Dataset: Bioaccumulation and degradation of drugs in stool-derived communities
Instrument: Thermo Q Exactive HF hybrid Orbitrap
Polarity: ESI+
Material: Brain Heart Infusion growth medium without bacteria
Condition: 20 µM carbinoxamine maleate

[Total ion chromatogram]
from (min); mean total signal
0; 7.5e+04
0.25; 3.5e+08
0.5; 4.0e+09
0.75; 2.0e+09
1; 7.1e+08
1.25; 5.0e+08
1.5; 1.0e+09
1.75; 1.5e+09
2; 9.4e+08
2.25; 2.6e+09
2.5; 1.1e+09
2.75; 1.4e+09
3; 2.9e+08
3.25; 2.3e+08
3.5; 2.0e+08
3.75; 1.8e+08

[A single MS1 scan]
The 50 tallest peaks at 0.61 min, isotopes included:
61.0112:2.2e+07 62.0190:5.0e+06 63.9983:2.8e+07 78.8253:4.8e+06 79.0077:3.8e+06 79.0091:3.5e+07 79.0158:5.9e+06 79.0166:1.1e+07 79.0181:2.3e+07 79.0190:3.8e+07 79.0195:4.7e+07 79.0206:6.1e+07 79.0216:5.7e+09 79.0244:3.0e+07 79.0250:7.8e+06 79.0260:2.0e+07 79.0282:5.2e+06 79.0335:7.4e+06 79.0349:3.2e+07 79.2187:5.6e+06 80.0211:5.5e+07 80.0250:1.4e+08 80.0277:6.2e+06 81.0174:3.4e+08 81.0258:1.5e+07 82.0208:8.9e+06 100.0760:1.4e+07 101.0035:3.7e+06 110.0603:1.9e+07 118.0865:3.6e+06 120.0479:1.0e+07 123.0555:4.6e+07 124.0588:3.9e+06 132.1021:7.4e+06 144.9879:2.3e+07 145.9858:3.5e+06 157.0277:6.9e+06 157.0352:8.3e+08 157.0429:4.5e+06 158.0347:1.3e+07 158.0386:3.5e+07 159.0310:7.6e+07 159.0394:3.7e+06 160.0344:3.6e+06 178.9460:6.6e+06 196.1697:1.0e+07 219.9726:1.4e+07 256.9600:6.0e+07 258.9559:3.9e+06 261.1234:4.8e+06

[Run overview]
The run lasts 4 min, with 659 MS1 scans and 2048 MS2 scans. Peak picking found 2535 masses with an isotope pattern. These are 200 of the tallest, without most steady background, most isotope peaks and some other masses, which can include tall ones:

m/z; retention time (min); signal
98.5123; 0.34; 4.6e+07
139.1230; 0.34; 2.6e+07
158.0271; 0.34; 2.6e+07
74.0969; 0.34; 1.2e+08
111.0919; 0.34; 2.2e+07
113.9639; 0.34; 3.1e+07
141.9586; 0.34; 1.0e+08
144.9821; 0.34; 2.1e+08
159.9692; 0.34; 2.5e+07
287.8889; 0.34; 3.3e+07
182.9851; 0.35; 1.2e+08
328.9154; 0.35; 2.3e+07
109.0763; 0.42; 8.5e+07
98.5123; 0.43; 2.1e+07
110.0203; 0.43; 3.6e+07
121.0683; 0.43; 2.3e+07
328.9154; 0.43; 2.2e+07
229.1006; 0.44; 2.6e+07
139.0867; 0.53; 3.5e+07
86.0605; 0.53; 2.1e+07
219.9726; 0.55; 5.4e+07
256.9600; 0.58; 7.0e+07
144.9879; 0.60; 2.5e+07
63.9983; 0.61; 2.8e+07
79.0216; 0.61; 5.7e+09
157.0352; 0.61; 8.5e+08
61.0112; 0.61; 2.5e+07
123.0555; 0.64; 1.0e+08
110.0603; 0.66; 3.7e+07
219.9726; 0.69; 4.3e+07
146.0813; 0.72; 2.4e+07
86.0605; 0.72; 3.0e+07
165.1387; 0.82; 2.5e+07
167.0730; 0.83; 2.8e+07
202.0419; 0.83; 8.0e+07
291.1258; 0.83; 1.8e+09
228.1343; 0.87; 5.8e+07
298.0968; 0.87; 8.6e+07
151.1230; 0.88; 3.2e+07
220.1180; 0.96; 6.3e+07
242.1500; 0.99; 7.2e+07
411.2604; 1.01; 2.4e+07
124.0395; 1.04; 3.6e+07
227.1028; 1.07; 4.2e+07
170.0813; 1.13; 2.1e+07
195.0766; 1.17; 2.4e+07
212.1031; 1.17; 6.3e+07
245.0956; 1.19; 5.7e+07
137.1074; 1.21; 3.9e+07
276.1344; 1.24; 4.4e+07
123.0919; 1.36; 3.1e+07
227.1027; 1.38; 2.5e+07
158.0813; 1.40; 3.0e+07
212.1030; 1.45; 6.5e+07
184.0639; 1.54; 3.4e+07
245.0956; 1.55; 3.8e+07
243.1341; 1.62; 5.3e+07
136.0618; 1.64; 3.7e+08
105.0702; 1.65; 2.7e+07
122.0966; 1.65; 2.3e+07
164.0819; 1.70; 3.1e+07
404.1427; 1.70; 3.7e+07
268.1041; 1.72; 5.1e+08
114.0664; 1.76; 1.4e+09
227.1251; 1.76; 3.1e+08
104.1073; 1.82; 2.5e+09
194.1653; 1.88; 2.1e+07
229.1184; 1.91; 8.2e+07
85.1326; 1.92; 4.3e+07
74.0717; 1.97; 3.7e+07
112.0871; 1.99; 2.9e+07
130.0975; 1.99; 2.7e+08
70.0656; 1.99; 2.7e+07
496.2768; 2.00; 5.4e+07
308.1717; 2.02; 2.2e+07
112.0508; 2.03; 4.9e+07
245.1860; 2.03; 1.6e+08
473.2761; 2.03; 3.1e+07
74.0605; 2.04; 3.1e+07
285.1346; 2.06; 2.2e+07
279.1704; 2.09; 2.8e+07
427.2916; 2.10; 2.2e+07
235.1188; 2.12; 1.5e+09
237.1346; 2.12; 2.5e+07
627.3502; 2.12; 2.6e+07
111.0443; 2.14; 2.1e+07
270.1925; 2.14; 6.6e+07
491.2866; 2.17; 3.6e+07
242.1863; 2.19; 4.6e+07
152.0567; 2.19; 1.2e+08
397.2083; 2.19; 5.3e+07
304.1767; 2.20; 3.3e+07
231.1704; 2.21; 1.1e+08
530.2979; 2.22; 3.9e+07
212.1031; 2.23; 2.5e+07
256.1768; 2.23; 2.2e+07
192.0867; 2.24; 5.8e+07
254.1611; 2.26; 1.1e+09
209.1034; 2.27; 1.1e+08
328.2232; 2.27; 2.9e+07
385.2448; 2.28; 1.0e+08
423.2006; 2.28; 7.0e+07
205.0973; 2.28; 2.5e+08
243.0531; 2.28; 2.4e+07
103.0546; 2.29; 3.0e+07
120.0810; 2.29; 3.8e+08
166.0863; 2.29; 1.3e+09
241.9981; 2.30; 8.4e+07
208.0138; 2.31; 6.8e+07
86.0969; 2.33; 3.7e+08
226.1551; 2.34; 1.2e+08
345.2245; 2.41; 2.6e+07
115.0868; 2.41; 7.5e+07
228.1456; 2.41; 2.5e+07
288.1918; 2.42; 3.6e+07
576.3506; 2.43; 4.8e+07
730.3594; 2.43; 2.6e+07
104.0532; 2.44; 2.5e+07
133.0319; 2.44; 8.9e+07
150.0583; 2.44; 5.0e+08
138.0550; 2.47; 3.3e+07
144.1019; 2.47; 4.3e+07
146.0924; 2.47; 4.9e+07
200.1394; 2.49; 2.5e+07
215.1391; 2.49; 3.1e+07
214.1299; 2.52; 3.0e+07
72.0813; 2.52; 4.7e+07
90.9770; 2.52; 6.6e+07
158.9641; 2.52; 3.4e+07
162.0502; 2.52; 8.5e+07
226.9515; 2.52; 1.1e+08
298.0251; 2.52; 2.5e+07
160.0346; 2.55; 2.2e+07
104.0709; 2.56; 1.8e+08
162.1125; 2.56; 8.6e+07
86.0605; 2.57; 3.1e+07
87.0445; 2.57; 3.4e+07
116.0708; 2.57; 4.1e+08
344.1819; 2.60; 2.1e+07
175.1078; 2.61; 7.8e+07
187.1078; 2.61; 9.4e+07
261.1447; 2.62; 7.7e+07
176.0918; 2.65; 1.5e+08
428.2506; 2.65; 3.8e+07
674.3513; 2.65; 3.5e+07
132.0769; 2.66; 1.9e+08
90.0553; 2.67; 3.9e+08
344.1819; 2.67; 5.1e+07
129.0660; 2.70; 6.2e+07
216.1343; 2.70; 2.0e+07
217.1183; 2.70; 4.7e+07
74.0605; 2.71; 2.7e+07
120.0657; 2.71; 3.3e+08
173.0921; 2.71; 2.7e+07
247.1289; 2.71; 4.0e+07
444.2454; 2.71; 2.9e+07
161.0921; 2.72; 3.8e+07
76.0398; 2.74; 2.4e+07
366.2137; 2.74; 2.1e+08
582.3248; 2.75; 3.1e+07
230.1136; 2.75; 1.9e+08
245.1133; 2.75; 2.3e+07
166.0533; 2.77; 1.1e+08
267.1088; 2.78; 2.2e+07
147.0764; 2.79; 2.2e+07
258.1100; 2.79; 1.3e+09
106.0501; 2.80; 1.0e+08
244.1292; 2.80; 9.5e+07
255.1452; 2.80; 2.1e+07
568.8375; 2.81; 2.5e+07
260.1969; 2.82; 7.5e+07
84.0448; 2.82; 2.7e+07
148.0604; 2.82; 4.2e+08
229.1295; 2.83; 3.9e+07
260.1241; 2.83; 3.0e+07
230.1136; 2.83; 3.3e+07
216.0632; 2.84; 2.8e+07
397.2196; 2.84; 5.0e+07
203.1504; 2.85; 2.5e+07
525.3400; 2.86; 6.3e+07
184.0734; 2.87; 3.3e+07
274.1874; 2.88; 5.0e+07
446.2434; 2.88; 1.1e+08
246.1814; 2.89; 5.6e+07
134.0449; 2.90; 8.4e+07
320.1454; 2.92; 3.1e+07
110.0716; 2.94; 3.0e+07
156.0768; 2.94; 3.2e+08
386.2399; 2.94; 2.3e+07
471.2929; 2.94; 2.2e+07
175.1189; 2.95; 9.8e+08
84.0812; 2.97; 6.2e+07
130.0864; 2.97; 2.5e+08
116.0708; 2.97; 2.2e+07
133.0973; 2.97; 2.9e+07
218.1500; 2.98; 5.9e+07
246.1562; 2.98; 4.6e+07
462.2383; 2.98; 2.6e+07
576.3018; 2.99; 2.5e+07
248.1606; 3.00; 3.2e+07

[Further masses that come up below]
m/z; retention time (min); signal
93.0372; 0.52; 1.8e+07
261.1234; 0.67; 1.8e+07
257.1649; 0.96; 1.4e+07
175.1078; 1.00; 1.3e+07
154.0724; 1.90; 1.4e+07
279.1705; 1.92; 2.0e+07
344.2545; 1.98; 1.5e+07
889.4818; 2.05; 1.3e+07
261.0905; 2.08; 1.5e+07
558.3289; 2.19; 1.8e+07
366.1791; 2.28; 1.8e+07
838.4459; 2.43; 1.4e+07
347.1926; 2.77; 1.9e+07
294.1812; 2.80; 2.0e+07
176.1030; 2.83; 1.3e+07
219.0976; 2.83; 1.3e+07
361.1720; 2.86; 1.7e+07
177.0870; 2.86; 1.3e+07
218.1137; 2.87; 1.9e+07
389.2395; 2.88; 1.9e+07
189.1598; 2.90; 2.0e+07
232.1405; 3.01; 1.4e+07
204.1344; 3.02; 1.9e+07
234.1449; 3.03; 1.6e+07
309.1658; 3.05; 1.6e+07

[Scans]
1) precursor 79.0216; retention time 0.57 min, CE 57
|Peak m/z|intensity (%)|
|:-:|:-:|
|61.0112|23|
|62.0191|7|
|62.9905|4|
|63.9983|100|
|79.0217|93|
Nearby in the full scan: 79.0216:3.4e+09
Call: C2H6OS, seen as [M+H]+; assigned to Dimethyl sulfoxide, C[S+](C)[O-].
Structure candidates for C2H6OS [M+H]+, most likely first: Dimethyl sulfoxide, C[S+](C)[O-] (0.90); other (0.10)
Annotated peaks: 79.0217: C2H7OS+ precursor; 62.9905: CH3OS+ (CH4 lost); 61.0112: C2H5S+ (H2O lost)

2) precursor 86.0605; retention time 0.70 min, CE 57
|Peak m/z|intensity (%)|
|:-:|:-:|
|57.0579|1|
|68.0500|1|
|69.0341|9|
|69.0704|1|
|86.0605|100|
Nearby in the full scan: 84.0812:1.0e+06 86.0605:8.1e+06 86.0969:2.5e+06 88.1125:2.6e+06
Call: Tentatively 2-Pyrrolidinone, OC1=NCCC1 or a related isomer (C4H7NO, [M+H]+).
Structure candidates, most likely first: 2-Pyrrolidinone, OC1=NCCC1 as [M+H]+ (0.44); gamma-Aminobutyric acid, NCCCC(=O)O as [M+H-H2O]+ (0.05); other (0.51)
Annotated peaks: 86.0605: C4H8NO+ precursor; 69.0341: C4H5O+ (NH3 lost); 68.0500: C4H6N+ (H2O lost)

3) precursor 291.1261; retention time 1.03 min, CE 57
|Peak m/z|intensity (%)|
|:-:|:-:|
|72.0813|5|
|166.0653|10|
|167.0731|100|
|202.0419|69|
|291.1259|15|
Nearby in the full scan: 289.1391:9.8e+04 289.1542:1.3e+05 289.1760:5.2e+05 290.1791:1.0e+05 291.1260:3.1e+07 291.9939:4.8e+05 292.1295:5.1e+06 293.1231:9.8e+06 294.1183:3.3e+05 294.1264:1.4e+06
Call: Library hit: carbinoxamine; C16H19ClN2O; [M+H]+; CN(C)CCOC(c1ccc(Cl)cc1)c1ccccn1. (Benzenoids > Benzene and substituted derivatives).
Annotated peaks: 291.1259: C16H20ClN2O+ precursor; 202.0419: C12H9ClN+ from *C(c1ccc(Cl)cc1)c1ccccn1; 167.0731: C12H9N+•; 72.0813: C4H10N+ from *CCN(C)C

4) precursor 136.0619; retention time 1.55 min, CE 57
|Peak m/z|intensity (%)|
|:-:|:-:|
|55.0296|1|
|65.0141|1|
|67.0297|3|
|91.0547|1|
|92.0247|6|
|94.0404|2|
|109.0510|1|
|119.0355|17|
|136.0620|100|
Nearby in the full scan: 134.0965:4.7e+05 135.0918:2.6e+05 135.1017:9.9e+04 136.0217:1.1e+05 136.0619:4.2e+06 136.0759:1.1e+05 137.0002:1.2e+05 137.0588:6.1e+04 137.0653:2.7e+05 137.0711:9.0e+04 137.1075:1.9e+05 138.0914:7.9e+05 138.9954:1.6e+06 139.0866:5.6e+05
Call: Putatively Adenine (C5H5N5, [M+H]+): Nc1nc[nH]c2ncnc1-2. (Imidazopyrimidines).
Annotated peaks: 136.0620: C5H6N5+ precursor; 119.0355: C5H3N4+ (NH3 lost); 109.0510: C4H5N4+ (HCN lost); 94.0404: C4H4N3+ (CH2N2 lost); 92.0247: C4H2N3+ (CH4N2 lost); 67.0297: C3H3N2+ (C2H3N3 lost); 65.0141: C3HN2+ (C2H5N3 lost); 55.0296: C2H3N2+ (C3H3N3 lost)

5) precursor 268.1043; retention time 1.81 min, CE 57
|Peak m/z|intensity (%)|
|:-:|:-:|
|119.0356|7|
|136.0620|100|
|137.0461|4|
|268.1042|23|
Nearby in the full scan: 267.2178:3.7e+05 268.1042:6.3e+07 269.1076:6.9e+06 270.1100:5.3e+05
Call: Putatively Adenosine (C10H13N5O4, [M+H]+): Nc1ncnc2c1ncn2C1OC(CO)C(O)C1O. Compound class: Purine nucleosides.
Annotated peaks: 268.1042: C10H14N5O4+ precursor; 137.0461: C5H5N4O+ (C5H9NO3 lost); 136.0620: C5H6N5+ protonated adenine; 119.0356: C5H3N4+ (C5H11NO4 lost)

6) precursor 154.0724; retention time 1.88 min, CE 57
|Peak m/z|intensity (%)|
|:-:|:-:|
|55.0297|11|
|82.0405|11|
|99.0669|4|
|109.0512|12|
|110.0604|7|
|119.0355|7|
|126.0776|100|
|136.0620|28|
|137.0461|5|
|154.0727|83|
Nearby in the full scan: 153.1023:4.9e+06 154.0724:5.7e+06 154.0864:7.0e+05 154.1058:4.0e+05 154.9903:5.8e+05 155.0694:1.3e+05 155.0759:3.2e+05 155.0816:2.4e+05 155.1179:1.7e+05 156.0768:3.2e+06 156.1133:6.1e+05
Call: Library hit: Nc1ncnc(N)c1NC=O; C5H7N5O; [M+H]+. Belongs to Diazines.
Annotated peaks: 154.0727: C5H8N5O+ precursor; 137.0461: C5H5N4O+ (NH3 lost); 136.0620: C5H6N5+ (H2O lost); 119.0355: C5H3N4+ (H2O + NH3 lost); 109.0512: C4H5N4+ (CH3NO lost); 82.0405: C3H4N3+ (C2H4N2O lost); 55.0297: C2H3N2+ (C3H5N3O lost)

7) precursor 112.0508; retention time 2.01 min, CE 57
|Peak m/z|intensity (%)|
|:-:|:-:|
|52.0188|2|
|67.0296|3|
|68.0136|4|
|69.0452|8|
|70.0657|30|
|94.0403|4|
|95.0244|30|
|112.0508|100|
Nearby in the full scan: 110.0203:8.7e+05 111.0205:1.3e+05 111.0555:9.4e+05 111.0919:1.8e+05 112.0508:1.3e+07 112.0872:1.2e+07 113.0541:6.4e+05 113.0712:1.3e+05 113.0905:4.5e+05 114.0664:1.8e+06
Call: Likely Cytosine, N=c1ccnc(O)[nH]1 (C4H5N3O, [M+H]+). Class: Diazines.
Structure candidates for C4H5N3O [M+H]+, most likely first: Cytosine, N=c1ccnc(O)[nH]1 (0.81); other (0.19)
Annotated peaks: 112.0508: C4H6N3O+ precursor; 95.0244: C4H3N2O+ (NH3 lost); 94.0403: C4H4N3+ (H2O lost); 69.0452: C3H5N2+ (HNCO lost); 68.0136: C3H2NO+ (CH4N2 lost); 67.0296: C3H3N2+ (CH3NO lost); 52.0188: C3H2N+ (CH4N2O lost)

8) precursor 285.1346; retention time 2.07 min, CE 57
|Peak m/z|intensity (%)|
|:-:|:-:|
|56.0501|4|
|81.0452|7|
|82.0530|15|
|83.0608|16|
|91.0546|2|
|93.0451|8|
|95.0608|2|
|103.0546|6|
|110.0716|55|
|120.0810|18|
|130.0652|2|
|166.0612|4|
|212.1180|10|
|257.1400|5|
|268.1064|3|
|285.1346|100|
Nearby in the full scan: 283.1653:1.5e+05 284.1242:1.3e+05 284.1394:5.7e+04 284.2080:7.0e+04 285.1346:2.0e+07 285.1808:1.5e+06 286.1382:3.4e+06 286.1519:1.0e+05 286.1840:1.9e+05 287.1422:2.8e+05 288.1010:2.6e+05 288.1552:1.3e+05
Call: Tentatively CYCLO(-HIS-PHE), O=C1NC(Cc2cnc[nH]2)C(=O)NC1Cc1ccccc1 or a related isomer (C15H16N4O2, [M+H]+). Class: Carboxylic acids and derivatives.
Annotated peaks: 285.1346: C15H17N4O2+ precursor; 257.1400: C14H17N4O+ (CO lost); 212.1180: C13H14N3+ (C2H3NO2 lost); 166.0612: C7H8N3O2+ (C8H9N lost); 120.0810: C8H10N+ (C7H7N3O2 lost); 110.0716: C5H8N3+ (C10H9NO2 lost); 103.0546: C8H7+ (C7H10N4O2 lost); 93.0451: C5H5N2+ (C10H12N2O2 lost); 91.0546: C7H7+ (C8H10N4O2 lost); 83.0608: C4H7N2+; 81.0452: C4H5N2+; 56.0501: C3H6N+

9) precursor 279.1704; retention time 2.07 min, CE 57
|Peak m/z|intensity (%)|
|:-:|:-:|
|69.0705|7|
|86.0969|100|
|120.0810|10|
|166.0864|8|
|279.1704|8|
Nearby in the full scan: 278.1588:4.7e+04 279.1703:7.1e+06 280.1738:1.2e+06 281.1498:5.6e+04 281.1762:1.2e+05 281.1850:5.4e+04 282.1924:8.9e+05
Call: Tentatively H-Leu-Phe-OH, CC(C)CC(N)C(=O)NC(Cc1ccccc1)C(=O)O or a related isomer (C15H22N2O3, [M+H]+). Class: Carboxylic acids and derivatives.
Annotated peaks: 279.1704: C15H23N2O3+ precursor; 166.0864: C9H12NO2+ (C6H11NO lost); 120.0810: C8H10N+ (C7H13NO3 lost); 86.0969: C5H12N+ (C10H11NO3 lost); 69.0705: C5H9+

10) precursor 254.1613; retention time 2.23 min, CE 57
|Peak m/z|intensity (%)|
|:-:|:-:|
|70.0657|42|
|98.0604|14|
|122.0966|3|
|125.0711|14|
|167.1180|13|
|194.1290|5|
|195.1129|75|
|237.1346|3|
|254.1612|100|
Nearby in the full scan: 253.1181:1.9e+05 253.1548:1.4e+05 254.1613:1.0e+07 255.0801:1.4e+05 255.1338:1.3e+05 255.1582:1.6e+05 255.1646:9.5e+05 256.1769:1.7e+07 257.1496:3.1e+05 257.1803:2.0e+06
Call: Tentatively Verpacamide A, NC(N)=NCCCC1NC(=O)C2CCCN2C1=O or a related isomer (C11H19N5O2, [M+H]+). Class: Carboxylic acids and derivatives.
Annotated peaks: 254.1612: C11H20N5O2+ precursor; 195.1129: C10H15N2O2+ (CH5N3 lost); 194.1290: C10H16N3O+ (CH4N2O lost); 167.1180: C9H15N2O+ (C2H5N3O lost); 125.0711: C6H9N2O+ (C5H11N3O lost); 122.0966: C8H12N+ (C3H8N4O2 lost); 98.0604: C5H8NO+ (C6H12N4O lost); 70.0657: C4H8N+ (C7H12N4O2 lost)

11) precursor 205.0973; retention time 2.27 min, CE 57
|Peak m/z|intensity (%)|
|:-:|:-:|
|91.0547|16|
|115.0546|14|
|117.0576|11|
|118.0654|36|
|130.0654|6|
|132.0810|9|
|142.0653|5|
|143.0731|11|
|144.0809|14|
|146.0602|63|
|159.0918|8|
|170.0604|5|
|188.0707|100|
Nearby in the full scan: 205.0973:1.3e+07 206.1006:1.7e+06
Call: Putatively Tryptophan (C11H12N2O2, [M+H]+): NC(Cc1c[nH]c2ccccc12)C(=O)O. Belongs to Organoheterocyclic compounds / Indoles and derivatives.
Annotated peaks: 188.0707: C11H10NO2+ (NH3 lost); 170.0604: C11H8NO+ (H2O + NH3 lost); 159.0918: C10H11N2+ tryptophan immonium; 146.0602: C9H8NO+ (C2H5NO lost); 144.0809: C10H10N+ (CH3NO2 lost); 143.0731: C10H9N+•; 142.0653: C10H8N+ (CH5NO2 lost); 132.0810: C9H10N+ from *Cc1c[nH]c2ccccc12; 130.0654: C9H8N+ indolylmethyl (quinolinium); 118.0654: C8H8N+ from *c1c[nH]c2ccccc12; 117.0576: C8H7N+•; 115.0546: C9H7+ (C2H6N2O2 lost); 91.0547: C7H7+ (C4H6N2O2 lost)

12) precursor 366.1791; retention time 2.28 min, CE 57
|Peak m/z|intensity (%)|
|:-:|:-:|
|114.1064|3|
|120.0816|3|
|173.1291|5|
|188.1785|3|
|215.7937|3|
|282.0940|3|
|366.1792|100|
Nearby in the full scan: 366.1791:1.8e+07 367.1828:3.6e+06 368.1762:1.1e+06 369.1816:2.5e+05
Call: Tentatively Leu-Val-Pro, CC(C)CC(N)C(=O)NC(C(=O)N1CCCC1C(=O)O)C(C)C or a related isomer (C16H29N3O4, [M+K]+). Class: Carboxylic acids and derivatives. Another ion of the same compound would help confirm this.
Annotated peaks: 366.1792: C16H29KN3O4+ precursor; 173.1291: C8H17N2O2+ (C8H12KNO2 lost); 120.0816: C8H10N+

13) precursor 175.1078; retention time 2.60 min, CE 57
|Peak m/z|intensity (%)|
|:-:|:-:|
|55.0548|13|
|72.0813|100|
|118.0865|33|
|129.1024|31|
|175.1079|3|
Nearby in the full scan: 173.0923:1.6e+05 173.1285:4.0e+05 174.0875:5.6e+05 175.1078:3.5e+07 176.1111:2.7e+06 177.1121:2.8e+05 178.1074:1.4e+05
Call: C7H14N2O3, seen as [M+H]+. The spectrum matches Gly-Val, OC(=O)C(N=C(O)CN)C(C)C (MSI level 2). Belongs to Carboxylic acids and derivatives.
Annotated peaks: 175.1079: C7H15N2O3+ precursor; 129.1024: C6H13N2O+ (CH2O2 lost); 118.0865: C5H12NO2+ (C2H3NO lost); 72.0813: C4H10N+ valine immonium; 55.0548: C4H7+ (C3H8N2O3 lost)

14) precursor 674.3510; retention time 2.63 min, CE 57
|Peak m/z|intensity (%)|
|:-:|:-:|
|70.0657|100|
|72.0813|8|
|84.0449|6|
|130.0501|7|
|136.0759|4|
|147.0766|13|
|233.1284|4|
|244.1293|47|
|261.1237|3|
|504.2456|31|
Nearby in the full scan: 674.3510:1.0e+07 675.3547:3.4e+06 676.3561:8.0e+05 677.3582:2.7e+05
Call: Tentatively CC(N)C(=O)NC(C(=O)N1CCCC1C(=O)NC(Cc1ccc(O)cc1)C(=O)N1CCCC1C(=O)NC(CCC(N)=O)C(=O)O)C(C)C or a related isomer (C32H47N7O9, [M+H]+). Class: Carboxylic acids and derivatives.
Annotated peaks: 504.2456: C24H34N5O7+ (C8H14N2O2 lost); 244.1293: C10H18N3O4+; 233.1284: C13H17N2O2+; 147.0766: C5H11N2O3+; 130.0501: C5H8NO3+; 84.0449: C4H6NO+; 72.0813: C4H10N+; 70.0657: C4H8N+

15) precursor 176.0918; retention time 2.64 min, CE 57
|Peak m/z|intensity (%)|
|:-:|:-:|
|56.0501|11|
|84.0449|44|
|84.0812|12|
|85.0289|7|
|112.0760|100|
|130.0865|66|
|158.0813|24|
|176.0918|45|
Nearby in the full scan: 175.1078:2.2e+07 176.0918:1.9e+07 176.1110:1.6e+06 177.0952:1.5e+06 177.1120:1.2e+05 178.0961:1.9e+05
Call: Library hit: CCNC(CCC(=O)O)C(=O)O; C7H13NO4; [M+H]+.
Annotated peaks: 176.0918: C7H14NO4+ precursor; 158.0813: C7H12NO3+ (H2O lost); 130.0865: C6H12NO2+ (CH2O2 lost); 112.0760: C6H10NO+ (CH2O2 + H2O lost); 85.0289: C4H5O2+ (C3H9NO2 lost); 84.0812: C5H10N+ (C2H4O4 lost); 84.0449: C4H6NO+ (C3H8O3 lost)

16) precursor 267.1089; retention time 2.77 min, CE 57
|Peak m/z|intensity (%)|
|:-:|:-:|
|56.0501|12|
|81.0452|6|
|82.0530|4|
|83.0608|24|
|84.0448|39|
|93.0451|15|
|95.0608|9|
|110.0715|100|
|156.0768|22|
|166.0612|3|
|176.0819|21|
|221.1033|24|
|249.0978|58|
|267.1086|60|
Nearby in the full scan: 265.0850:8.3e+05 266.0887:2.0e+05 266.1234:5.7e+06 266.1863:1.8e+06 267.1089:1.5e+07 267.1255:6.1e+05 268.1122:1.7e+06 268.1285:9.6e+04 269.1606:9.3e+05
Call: Tentatively O=C1CCC(C(=O)NC(Cc2cnc[nH]2)C(=O)O)N1 or a related isomer (C11H14N4O4, [M+H]+). Class: Carboxylic acids and derivatives.
Annotated peaks: 267.1086: C11H15N4O4+ precursor; 221.1033: C10H13N4O2+ (CH2O2 lost); 176.0819: C9H10N3O+ (C2H5NO3 lost); 156.0768: C6H10N3O2+ (C5H5NO2 lost); 110.0715: C5H8N3+ (C6H7NO4 lost); 95.0608: C5H7N2+ (C6H8N2O4 lost); 93.0451: C5H5N2+ (C6H10N2O4 lost); 84.0448: C4H6NO+ (C7H9N3O3 lost); 83.0608: C4H7N2+ (C7H8N2O4 lost); 81.0452: C4H5N2+ (C7H10N2O4 lost); 56.0501: C3H6N+

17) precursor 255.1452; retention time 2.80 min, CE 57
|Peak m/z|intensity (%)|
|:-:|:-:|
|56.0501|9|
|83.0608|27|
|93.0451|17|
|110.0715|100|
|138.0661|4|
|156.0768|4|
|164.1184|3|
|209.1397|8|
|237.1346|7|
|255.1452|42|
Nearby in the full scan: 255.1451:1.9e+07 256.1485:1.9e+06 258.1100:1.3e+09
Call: Level 3: C11H18N4O3 | [M+H]+ | histidyl-dl-valine or isomer | C(c1c[nH]cn1)C(N)C(=O)NC(C(=O)O)C(C)C. Compound class: Carboxylic acids and derivatives.
Annotated peaks: 255.1452: C11H19N4O3+ precursor; 237.1346: C11H17N4O2+ (H2O lost); 209.1397: C10H17N4O+ (CH2O2 lost); 164.1184: C9H14N3+ (C2H5NO3 lost); 156.0768: C6H10N3O2+ (C5H9NO lost); 138.0661: C6H8N3O+ (C5H11NO2 lost); 110.0715: C5H8N3+ (C6H11NO3 lost); 93.0451: C5H5N2+ (C6H14N2O3 lost); 83.0608: C4H7N2+ (C7H12N2O3 lost)

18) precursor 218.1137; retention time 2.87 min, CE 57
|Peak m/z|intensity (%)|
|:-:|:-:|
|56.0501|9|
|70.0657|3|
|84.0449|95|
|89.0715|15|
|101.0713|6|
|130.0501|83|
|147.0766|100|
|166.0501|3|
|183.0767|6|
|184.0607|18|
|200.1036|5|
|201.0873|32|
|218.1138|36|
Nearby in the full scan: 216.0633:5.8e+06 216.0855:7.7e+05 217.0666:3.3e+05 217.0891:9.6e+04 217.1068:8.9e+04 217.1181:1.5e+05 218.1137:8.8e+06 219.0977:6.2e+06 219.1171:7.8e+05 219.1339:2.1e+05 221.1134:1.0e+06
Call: Tentatively Alanyl-l-glutamine, CC(N)C(=O)NC(CCC(N)=O)C(=O)O or a related isomer (C8H15N3O4, [M+H]+). Class: Carboxylic acids and derivatives.
Annotated peaks: 218.1138: C8H16N3O4+ precursor; 201.0873: C8H13N2O4+ (NH3 lost); 200.1036: C8H14N3O3+ (H2O lost); 183.0767: C8H11N2O3+ (H2O + NH3 lost); 147.0766: C5H11N2O3+ (C3H5NO lost); 130.0501: C5H8NO3+ (C3H8N2O lost); 101.0713: C4H9N2O+ (C4H7NO3 lost); 89.0715: C3H9N2O+ (C5H7NO3 lost); 84.0449: C4H6NO+ (C4H10N2O3 lost); 56.0501: C3H6N+ (C5H10N2O4 lost)

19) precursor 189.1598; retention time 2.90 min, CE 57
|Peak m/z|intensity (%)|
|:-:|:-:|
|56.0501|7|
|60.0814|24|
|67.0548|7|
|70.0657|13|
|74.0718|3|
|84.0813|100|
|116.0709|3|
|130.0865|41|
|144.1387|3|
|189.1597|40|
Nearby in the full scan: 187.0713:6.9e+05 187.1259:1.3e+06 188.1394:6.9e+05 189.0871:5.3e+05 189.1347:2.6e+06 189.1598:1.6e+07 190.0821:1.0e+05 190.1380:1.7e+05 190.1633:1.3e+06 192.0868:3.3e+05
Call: Neutral formula C9H20N2O2 ([M+H]+); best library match Nepsilon,nepsilon,nepsilon-trimethyllysine, SMILES C[N+](C)(C)CCCCC(N)C(=O)[O-]. (Organic acids and derivatives > Carboxylic acids and derivatives).
Annotated peaks: 189.1597: C9H21N2O2+ precursor; 144.1387: C8H18NO+ (CH3NO lost); 130.0865: C6H12NO2+ (C3H9N lost); 84.0813: C5H10N+ (C4H11NO2 lost); 67.0548: C5H7+; 60.0814: C3H10N+ protonated trimethylamine; 56.0501: C3H6N+ (C6H15NO2 lost)

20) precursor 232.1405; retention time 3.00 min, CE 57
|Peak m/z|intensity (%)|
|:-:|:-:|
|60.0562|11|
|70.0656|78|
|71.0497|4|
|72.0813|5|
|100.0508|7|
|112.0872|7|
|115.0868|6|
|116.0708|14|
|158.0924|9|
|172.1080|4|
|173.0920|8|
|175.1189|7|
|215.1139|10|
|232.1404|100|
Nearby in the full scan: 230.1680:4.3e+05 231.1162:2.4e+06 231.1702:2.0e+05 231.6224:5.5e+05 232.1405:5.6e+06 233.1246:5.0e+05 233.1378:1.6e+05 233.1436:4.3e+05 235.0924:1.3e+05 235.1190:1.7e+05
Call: Tentatively Gly-Arg, N=C(N)NCCCC(NC(=O)CN)C(=O)O or a related isomer (C8H17N5O3, [M+H]+). Class: Carboxylic acids and derivatives.
Annotated peaks: 232.1404: C8H18N5O3+ precursor; 215.1139: C8H15N4O3+ (NH3 lost); 175.1189: C6H15N4O2+ (C2H3NO lost); 173.0920: C7H13N2O3+ (CH5N3 lost); 172.1080: C7H14N3O2+ (CH4N2O lost); 158.0924: C6H12N3O2+ (C2H6N2O lost); 116.0708: C5H10NO2+ (C3H8N4O lost); 115.0868: C5H11N2O+ (C3H7N3O2 lost); 112.0872: C5H10N3+ (C3H8N2O3 lost); 100.0508: C3H6N3O+ (C5H12N2O2 lost); 72.0813: C4H10N+ (C4H8N4O3 lost); 71.0497: C4H7O+ (C4H11N5O2 lost); 70.0656: C4H8N+ (C4H10N4O3 lost)

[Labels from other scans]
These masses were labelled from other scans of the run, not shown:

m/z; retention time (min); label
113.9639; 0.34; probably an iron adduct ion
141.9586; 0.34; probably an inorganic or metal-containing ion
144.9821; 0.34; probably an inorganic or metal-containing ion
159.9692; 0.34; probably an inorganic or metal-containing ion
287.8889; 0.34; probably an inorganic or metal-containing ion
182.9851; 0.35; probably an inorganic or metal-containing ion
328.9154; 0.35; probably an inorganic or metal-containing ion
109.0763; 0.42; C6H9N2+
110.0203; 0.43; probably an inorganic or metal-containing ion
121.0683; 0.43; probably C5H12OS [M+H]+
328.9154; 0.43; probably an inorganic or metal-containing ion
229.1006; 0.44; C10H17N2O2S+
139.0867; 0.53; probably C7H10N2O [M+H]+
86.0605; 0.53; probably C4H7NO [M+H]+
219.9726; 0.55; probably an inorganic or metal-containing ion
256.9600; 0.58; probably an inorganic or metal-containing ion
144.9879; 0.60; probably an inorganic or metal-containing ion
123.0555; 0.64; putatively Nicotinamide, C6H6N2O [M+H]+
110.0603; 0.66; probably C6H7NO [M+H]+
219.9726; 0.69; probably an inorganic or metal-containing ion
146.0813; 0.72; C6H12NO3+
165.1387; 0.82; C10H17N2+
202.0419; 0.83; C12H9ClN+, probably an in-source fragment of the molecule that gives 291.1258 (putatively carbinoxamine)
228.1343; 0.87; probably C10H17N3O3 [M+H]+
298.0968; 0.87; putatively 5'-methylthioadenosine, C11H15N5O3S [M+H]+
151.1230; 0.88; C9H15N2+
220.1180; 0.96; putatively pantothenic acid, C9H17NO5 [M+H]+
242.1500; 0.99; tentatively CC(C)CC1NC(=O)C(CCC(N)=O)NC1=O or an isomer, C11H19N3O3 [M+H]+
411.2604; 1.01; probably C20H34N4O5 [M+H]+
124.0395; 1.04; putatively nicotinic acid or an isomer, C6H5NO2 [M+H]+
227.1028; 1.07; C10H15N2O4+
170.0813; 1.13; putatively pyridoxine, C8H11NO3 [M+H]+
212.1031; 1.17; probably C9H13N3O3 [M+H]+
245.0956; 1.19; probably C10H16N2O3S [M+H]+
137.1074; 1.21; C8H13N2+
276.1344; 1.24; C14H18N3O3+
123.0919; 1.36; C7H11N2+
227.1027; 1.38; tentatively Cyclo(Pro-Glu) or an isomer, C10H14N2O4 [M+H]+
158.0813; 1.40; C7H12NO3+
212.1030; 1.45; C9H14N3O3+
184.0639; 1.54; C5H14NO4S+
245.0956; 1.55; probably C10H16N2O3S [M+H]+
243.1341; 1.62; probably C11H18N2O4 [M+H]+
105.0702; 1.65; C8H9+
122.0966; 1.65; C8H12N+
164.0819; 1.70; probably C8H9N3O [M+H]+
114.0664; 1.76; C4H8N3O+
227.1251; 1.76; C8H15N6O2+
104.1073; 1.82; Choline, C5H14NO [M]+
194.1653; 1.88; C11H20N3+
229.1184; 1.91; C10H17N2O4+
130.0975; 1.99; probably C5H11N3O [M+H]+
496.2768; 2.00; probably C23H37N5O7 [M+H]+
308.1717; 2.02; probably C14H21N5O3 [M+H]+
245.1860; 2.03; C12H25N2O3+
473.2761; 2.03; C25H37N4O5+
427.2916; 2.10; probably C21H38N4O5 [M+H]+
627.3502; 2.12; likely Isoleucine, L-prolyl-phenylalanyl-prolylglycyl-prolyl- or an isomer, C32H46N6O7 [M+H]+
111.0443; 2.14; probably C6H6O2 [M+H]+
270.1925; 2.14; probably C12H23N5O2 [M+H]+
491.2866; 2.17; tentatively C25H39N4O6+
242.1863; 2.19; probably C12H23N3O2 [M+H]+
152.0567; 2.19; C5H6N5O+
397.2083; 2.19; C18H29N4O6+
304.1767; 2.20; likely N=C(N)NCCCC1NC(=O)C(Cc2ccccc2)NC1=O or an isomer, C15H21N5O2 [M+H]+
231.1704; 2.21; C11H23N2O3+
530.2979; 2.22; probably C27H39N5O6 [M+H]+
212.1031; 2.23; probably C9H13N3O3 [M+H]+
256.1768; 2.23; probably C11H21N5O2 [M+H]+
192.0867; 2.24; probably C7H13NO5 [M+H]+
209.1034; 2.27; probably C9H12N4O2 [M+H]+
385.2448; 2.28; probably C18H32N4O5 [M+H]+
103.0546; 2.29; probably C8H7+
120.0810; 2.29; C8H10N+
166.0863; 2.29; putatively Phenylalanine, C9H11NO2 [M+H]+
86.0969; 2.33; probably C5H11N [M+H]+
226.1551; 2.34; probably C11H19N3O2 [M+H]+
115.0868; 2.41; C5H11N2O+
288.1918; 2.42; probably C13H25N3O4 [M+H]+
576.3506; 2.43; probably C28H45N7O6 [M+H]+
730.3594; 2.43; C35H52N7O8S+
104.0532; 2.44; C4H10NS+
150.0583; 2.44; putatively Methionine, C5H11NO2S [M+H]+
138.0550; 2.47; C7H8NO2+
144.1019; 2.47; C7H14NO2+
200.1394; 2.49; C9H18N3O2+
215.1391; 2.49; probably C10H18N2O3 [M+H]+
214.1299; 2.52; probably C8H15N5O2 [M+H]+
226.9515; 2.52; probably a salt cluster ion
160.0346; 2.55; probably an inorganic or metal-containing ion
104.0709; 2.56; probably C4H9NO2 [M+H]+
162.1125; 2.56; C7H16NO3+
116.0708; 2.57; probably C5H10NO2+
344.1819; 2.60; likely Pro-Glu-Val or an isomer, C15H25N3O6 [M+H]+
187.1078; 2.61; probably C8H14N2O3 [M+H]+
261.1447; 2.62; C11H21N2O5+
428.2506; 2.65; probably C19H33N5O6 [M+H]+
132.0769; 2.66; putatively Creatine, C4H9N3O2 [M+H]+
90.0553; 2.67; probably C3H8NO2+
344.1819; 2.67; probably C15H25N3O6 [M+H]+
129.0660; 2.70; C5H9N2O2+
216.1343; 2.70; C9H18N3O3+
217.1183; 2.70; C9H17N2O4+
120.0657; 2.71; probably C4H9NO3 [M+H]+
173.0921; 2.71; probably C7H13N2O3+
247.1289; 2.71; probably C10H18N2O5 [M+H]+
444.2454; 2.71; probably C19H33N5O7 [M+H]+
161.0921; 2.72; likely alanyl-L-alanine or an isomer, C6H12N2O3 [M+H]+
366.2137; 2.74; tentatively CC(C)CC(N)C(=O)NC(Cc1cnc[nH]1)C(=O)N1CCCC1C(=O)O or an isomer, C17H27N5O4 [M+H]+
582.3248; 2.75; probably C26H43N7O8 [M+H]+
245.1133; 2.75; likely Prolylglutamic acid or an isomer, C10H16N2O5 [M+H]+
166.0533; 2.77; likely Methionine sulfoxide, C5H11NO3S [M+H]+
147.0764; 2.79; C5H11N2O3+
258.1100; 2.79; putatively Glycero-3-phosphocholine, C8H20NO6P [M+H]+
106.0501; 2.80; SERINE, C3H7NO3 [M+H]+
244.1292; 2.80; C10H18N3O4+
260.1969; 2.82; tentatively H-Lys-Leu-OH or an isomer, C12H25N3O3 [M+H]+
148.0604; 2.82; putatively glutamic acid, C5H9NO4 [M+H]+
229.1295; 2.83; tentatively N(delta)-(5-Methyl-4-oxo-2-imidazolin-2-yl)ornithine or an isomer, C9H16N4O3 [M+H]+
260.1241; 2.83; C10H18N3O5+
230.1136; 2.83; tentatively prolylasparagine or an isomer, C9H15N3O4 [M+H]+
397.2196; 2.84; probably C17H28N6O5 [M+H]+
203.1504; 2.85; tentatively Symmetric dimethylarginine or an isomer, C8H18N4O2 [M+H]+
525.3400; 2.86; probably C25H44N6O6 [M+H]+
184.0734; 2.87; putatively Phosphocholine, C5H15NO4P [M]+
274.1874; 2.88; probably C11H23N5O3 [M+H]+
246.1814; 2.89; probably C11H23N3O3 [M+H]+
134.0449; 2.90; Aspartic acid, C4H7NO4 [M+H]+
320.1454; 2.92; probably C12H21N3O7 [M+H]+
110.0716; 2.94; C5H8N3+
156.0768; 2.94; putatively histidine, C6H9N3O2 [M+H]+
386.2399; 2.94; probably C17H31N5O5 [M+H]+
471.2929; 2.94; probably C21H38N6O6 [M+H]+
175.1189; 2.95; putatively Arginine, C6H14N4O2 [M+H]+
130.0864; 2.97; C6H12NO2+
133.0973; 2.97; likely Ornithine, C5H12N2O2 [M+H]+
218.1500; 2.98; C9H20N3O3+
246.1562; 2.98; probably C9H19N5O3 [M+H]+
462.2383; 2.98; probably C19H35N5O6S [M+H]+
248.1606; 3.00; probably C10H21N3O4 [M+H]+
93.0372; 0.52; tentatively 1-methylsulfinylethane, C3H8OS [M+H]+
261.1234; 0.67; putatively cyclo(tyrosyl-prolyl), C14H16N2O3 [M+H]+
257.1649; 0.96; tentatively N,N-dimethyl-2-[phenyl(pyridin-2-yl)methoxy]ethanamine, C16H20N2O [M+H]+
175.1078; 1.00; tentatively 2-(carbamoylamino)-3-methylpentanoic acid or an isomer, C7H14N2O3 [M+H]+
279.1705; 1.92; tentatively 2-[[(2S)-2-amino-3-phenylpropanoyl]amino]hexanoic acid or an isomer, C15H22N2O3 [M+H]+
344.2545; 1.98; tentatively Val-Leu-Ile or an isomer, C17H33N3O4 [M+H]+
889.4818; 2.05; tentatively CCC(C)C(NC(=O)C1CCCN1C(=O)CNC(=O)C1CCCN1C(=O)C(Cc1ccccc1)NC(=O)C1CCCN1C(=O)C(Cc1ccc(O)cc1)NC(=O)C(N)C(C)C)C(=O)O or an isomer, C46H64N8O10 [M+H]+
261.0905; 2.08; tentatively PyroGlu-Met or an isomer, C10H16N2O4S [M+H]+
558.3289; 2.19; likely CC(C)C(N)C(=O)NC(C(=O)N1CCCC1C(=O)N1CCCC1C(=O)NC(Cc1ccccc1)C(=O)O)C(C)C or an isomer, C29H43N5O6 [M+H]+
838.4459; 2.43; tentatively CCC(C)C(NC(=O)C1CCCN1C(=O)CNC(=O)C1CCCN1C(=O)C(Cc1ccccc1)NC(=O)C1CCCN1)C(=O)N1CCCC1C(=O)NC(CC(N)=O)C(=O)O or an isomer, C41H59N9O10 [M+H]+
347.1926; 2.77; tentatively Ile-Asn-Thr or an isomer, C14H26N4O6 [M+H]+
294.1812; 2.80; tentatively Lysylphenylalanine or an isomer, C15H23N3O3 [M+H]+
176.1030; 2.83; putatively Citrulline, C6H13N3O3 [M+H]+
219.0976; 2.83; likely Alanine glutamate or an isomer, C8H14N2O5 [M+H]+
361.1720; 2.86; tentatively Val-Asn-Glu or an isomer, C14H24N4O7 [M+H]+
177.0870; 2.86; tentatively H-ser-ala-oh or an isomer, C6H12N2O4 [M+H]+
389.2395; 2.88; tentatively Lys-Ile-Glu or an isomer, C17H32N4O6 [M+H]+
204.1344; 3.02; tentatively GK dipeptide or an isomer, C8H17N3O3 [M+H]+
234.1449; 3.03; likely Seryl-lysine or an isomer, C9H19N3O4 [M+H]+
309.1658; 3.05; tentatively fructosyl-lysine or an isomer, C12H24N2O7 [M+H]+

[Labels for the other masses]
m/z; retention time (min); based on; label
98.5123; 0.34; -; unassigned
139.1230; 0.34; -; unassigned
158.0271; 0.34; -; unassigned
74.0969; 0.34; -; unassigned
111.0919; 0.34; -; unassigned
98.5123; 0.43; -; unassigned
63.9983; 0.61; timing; probably an in-source fragment of the molecule that gives 79.0216 (Dimethyl sulfoxide), usually a lab contaminant
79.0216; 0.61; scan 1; Dimethyl sulfoxide, C2H6OS [M+H]+, usually a lab contaminant
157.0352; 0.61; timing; probably [2M+H]+ of the molecule that gives 79.0216 (Dimethyl sulfoxide), usually a lab contaminant
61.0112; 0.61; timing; probably [M+H-H2O]+ of the molecule that gives 79.0216 (Dimethyl sulfoxide), usually a lab contaminant
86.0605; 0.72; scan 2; tentatively 2-Pyrrolidinone or an isomer, C4H7NO [M+H]+
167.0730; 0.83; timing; probably an in-source fragment of the molecule that gives 291.1258 (putatively carbinoxamine)
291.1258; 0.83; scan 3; putatively carbinoxamine, C16H19ClN2O [M+H]+
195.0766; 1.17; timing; probably [M+H-NH3]+ of the molecule that gives 212.1031 (C9H13N3O3)
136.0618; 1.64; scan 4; putatively Adenine, C5H5N5 [M+H]+
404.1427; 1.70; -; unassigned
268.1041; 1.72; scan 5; putatively Adenosine, C10H13N5O4 [M+H]+
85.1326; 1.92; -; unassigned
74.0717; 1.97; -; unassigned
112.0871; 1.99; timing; probably [M+H-H2O]+ of the molecule that gives 130.0975 (C5H11N3O)
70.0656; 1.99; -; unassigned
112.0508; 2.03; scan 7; likely Cytosine, C4H5N3O [M+H]+
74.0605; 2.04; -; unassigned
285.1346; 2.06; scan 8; tentatively CYCLO(-HIS-PHE) or an isomer, C15H16N4O2 [M+H]+
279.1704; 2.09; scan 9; tentatively H-Leu-Phe-OH or an isomer, C15H22N2O3 [M+H]+
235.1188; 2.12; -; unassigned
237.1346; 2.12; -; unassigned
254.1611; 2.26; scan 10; tentatively Verpacamide A or an isomer, C11H19N5O2 [M+H]+
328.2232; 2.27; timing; probably [M+H]+ of the molecule that gives 366.1791 (tentatively Leu-Val-Pro or an isomer)
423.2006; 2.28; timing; probably [M+K]+ of the molecule that gives 385.2448 (C18H32N4O5)
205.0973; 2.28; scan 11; putatively Tryptophan, C11H12N2O2 [M+H]+
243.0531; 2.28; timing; probably [M+K]+ of the molecule that gives 205.0973 (putatively Tryptophan)
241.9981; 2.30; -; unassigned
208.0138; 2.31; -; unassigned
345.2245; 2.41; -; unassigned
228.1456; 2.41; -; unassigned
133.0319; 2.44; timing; probably [M+H-NH3]+ of the molecule that gives 150.0583 (putatively Methionine)
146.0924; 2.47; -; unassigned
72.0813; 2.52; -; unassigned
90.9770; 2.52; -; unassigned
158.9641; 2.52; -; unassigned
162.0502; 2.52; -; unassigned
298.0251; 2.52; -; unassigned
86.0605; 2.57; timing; probably [M+H-H2O]+ of the molecule that gives 104.0709 (C4H9NO2)
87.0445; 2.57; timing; probably [M+H-NH3]+ of the molecule that gives 104.0709 (C4H9NO2)
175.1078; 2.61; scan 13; putatively Gly-Val, C7H14N2O3 [M+H]+
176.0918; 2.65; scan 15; putatively CCNC(CCC(=O)O)C(=O)O, C7H13NO4 [M+H]+
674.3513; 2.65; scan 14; tentatively CC(N)C(=O)NC(C(=O)N1CCCC1C(=O)NC(Cc1ccc(O)cc1)C(=O)N1CCCC1C(=O)NC(CCC(N)=O)C(=O)O)C(C)C or an isomer, C32H47N7O9 [M+H]+
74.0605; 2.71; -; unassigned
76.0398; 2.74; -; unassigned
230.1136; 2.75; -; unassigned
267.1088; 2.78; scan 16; tentatively O=C1CCC(C(=O)NC(Cc2cnc[nH]2)C(=O)O)N1 or an isomer, C11H14N4O4 [M+H]+
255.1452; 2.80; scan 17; tentatively histidyl-dl-valine or an isomer, C11H18N4O3 [M+H]+
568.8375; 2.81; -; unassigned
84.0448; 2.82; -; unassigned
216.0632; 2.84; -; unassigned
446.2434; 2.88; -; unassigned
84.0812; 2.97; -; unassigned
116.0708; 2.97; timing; probably [M+H-NH3]+ of the molecule that gives 133.0973 (likely Ornithine)
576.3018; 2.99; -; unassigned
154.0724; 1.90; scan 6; putatively Nc1ncnc(N)c1NC=O, C5H7N5O [M+H]+
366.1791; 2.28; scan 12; tentatively Leu-Val-Pro or an isomer, C16H29N3O4 [M+K]+
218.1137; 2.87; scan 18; tentatively Alanyl-l-glutamine or an isomer, C8H15N3O4 [M+H]+
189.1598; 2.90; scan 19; putatively Nepsilon,nepsilon,nepsilon-trimethyllysine, C9H20N2O2 [M+H]+
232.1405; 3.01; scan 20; tentatively Gly-Arg or an isomer, C8H17N5O3 [M+H]+

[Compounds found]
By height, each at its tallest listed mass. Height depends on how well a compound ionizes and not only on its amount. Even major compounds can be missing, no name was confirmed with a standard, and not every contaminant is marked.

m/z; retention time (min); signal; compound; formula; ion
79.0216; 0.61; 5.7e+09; Dimethyl sulfoxide, usually a lab contaminant; C2H6OS; [M+H]+
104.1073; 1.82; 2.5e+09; Choline; C5H14NO; [M]+
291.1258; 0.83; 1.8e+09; putatively carbinoxamine; C16H19ClN2O; [M+H]+
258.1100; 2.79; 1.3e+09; putatively Glycero-3-phosphocholine; C8H20NO6P; [M+H]+
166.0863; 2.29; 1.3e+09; putatively Phenylalanine; C9H11NO2; [M+H]+
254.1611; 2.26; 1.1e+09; tentatively Verpacamide A or an isomer; C11H19N5O2; [M+H]+
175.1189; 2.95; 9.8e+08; putatively Arginine; C6H14N4O2; [M+H]+
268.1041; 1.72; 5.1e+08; putatively Adenosine; C10H13N5O4; [M+H]+
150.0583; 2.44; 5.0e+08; putatively Methionine; C5H11NO2S; [M+H]+
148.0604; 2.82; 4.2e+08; putatively glutamic acid; C5H9NO4; [M+H]+
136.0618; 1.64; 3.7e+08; putatively Adenine; C5H5N5; [M+H]+
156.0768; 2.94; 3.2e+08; putatively histidine; C6H9N3O2; [M+H]+
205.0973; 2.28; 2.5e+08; putatively Tryptophan; C11H12N2O2; [M+H]+
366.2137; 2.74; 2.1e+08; tentatively CC(C)CC(N)C(=O)NC(Cc1cnc[nH]1)C(=O)N1CCCC1C(=O)O or an isomer; C17H27N5O4; [M+H]+
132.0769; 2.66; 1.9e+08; putatively Creatine; C4H9N3O2; [M+H]+
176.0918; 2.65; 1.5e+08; putatively CCNC(CCC(=O)O)C(=O)O; C7H13NO4; [M+H]+
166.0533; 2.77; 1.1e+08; likely Methionine sulfoxide; C5H11NO3S; [M+H]+
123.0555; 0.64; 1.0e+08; putatively Nicotinamide; C6H6N2O; [M+H]+
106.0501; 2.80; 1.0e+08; SERINE; C3H7NO3; [M+H]+
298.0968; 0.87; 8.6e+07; putatively 5'-methylthioadenosine; C11H15N5O3S; [M+H]+
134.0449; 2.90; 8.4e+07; Aspartic acid; C4H7NO4; [M+H]+
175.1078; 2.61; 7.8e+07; putatively Gly-Val; C7H14N2O3; [M+H]+
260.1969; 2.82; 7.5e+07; tentatively H-Lys-Leu-OH or an isomer; C12H25N3O3; [M+H]+
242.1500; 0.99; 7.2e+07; tentatively CC(C)CC1NC(=O)C(CCC(N)=O)NC1=O or an isomer; C11H19N3O3; [M+H]+
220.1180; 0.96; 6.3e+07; putatively pantothenic acid; C9H17NO5; [M+H]+
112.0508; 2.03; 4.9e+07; likely Cytosine; C4H5N3O; [M+H]+
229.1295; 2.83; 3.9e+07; tentatively N(delta)-(5-Methyl-4-oxo-2-imidazolin-2-yl)ornithine or an isomer; C9H16N4O3; [M+H]+
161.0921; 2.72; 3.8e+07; likely alanyl-L-alanine or an isomer; C6H12N2O3; [M+H]+
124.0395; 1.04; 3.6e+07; putatively nicotinic acid or an isomer; C6H5NO2; [M+H]+
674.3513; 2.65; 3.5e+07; tentatively CC(N)C(=O)NC(C(=O)N1CCCC1C(=O)NC(Cc1ccc(O)cc1)C(=O)N1CCCC1C(=O)NC(CCC(N)=O)C(=O)O)C(C)C or an isomer; C32H47N7O9; [M+H]+
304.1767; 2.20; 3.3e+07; likely N=C(N)NCCCC1NC(=O)C(Cc2ccccc2)NC1=O or an isomer; C15H21N5O2; [M+H]+
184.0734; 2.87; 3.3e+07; putatively Phosphocholine; C5H15NO4P; [M]+
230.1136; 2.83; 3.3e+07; tentatively prolylasparagine or an isomer; C9H15N3O4; [M+H]+
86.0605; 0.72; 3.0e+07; tentatively 2-Pyrrolidinone or an isomer; C4H7NO; [M+H]+
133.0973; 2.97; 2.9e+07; likely Ornithine; C5H12N2O2; [M+H]+
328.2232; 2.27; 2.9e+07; tentatively Leu-Val-Pro or an isomer; C16H29N3O4; probably [M+H]+
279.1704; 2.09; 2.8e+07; tentatively H-Leu-Phe-OH or an isomer; C15H22N2O3; [M+H]+
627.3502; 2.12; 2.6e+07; likely Isoleucine, L-prolyl-phenylalanyl-prolylglycyl-prolyl- or an isomer; C32H46N6O7; [M+H]+
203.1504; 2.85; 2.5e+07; tentatively Symmetric dimethylarginine or an isomer; C8H18N4O2; [M+H]+
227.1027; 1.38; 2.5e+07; tentatively Cyclo(Pro-Glu) or an isomer; C10H14N2O4; [M+H]+
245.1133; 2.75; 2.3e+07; likely Prolylglutamic acid or an isomer; C10H16N2O5; [M+H]+
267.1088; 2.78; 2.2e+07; tentatively O=C1CCC(C(=O)NC(Cc2cnc[nH]2)C(=O)O)N1 or an isomer; C11H14N4O4; [M+H]+
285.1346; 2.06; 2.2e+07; tentatively CYCLO(-HIS-PHE) or an isomer; C15H16N4O2; [M+H]+
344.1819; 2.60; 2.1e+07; likely Pro-Glu-Val or an isomer; C15H25N3O6; [M+H]+
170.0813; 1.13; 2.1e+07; putatively pyridoxine; C8H11NO3; [M+H]+
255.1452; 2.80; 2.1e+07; tentatively histidyl-dl-valine or an isomer; C11H18N4O3; [M+H]+
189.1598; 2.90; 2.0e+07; putatively Nepsilon,nepsilon,nepsilon-trimethyllysine; C9H20N2O2; [M+H]+
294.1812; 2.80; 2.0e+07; tentatively Lysylphenylalanine or an isomer; C15H23N3O3; [M+H]+
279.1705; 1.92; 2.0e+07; tentatively 2-[[(2S)-2-amino-3-phenylpropanoyl]amino]hexanoic acid or an isomer; C15H22N2O3; [M+H]+
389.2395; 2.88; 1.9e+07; tentatively Lys-Ile-Glu or an isomer; C17H32N4O6; [M+H]+
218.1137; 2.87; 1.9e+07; tentatively Alanyl-l-glutamine or an isomer; C8H15N3O4; [M+H]+
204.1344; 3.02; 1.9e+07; tentatively GK dipeptide or an isomer; C8H17N3O3; [M+H]+
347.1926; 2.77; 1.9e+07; tentatively Ile-Asn-Thr or an isomer; C14H26N4O6; [M+H]+
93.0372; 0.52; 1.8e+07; tentatively 1-methylsulfinylethane; C3H8OS; [M+H]+
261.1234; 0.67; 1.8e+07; putatively cyclo(tyrosyl-prolyl); C14H16N2O3; [M+H]+
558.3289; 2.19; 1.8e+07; likely CC(C)C(N)C(=O)NC(C(=O)N1CCCC1C(=O)N1CCCC1C(=O)NC(Cc1ccccc1)C(=O)O)C(C)C or an isomer; C29H43N5O6; [M+H]+
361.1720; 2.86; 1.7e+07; tentatively Val-Asn-Glu or an isomer; C14H24N4O7; [M+H]+
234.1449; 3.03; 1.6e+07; likely Seryl-lysine or an isomer; C9H19N3O4; [M+H]+
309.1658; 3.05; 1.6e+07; tentatively fructosyl-lysine or an isomer; C12H24N2O7; [M+H]+
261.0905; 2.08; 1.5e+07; tentatively PyroGlu-Met or an isomer; C10H16N2O4S; [M+H]+
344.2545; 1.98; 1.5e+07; tentatively Val-Leu-Ile or an isomer; C17H33N3O4; [M+H]+
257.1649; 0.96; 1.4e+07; tentatively N,N-dimethyl-2-[phenyl(pyridin-2-yl)methoxy]ethanamine; C16H20N2O; [M+H]+
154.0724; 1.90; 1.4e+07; putatively Nc1ncnc(N)c1NC=O; C5H7N5O; [M+H]+
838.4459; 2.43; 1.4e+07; tentatively CCC(C)C(NC(=O)C1CCCN1C(=O)CNC(=O)C1CCCN1C(=O)C(Cc1ccccc1)NC(=O)C1CCCN1)C(=O)N1CCCC1C(=O)NC(CC(N)=O)C(=O)O or an isomer; C41H59N9O10; [M+H]+
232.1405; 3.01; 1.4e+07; tentatively Gly-Arg or an isomer; C8H17N5O3; [M+H]+
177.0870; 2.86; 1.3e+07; tentatively H-ser-ala-oh or an isomer; C6H12N2O4; [M+H]+
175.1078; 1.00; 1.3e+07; tentatively 2-(carbamoylamino)-3-methylpentanoic acid or an isomer; C7H14N2O3; [M+H]+
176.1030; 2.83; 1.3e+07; putatively Citrulline; C6H13N3O3; [M+H]+
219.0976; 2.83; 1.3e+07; likely Alanine glutamate or an isomer; C8H14N2O5; [M+H]+
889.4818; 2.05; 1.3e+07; tentatively CCC(C)C(NC(=O)C1CCCN1C(=O)CNC(=O)C1CCCN1C(=O)C(Cc1ccccc1)NC(=O)C1CCCN1C(=O)C(Cc1ccc(O)cc1)NC(=O)C(N)C(C)C)C(=O)O or an isomer; C46H64N8O10; [M+H]+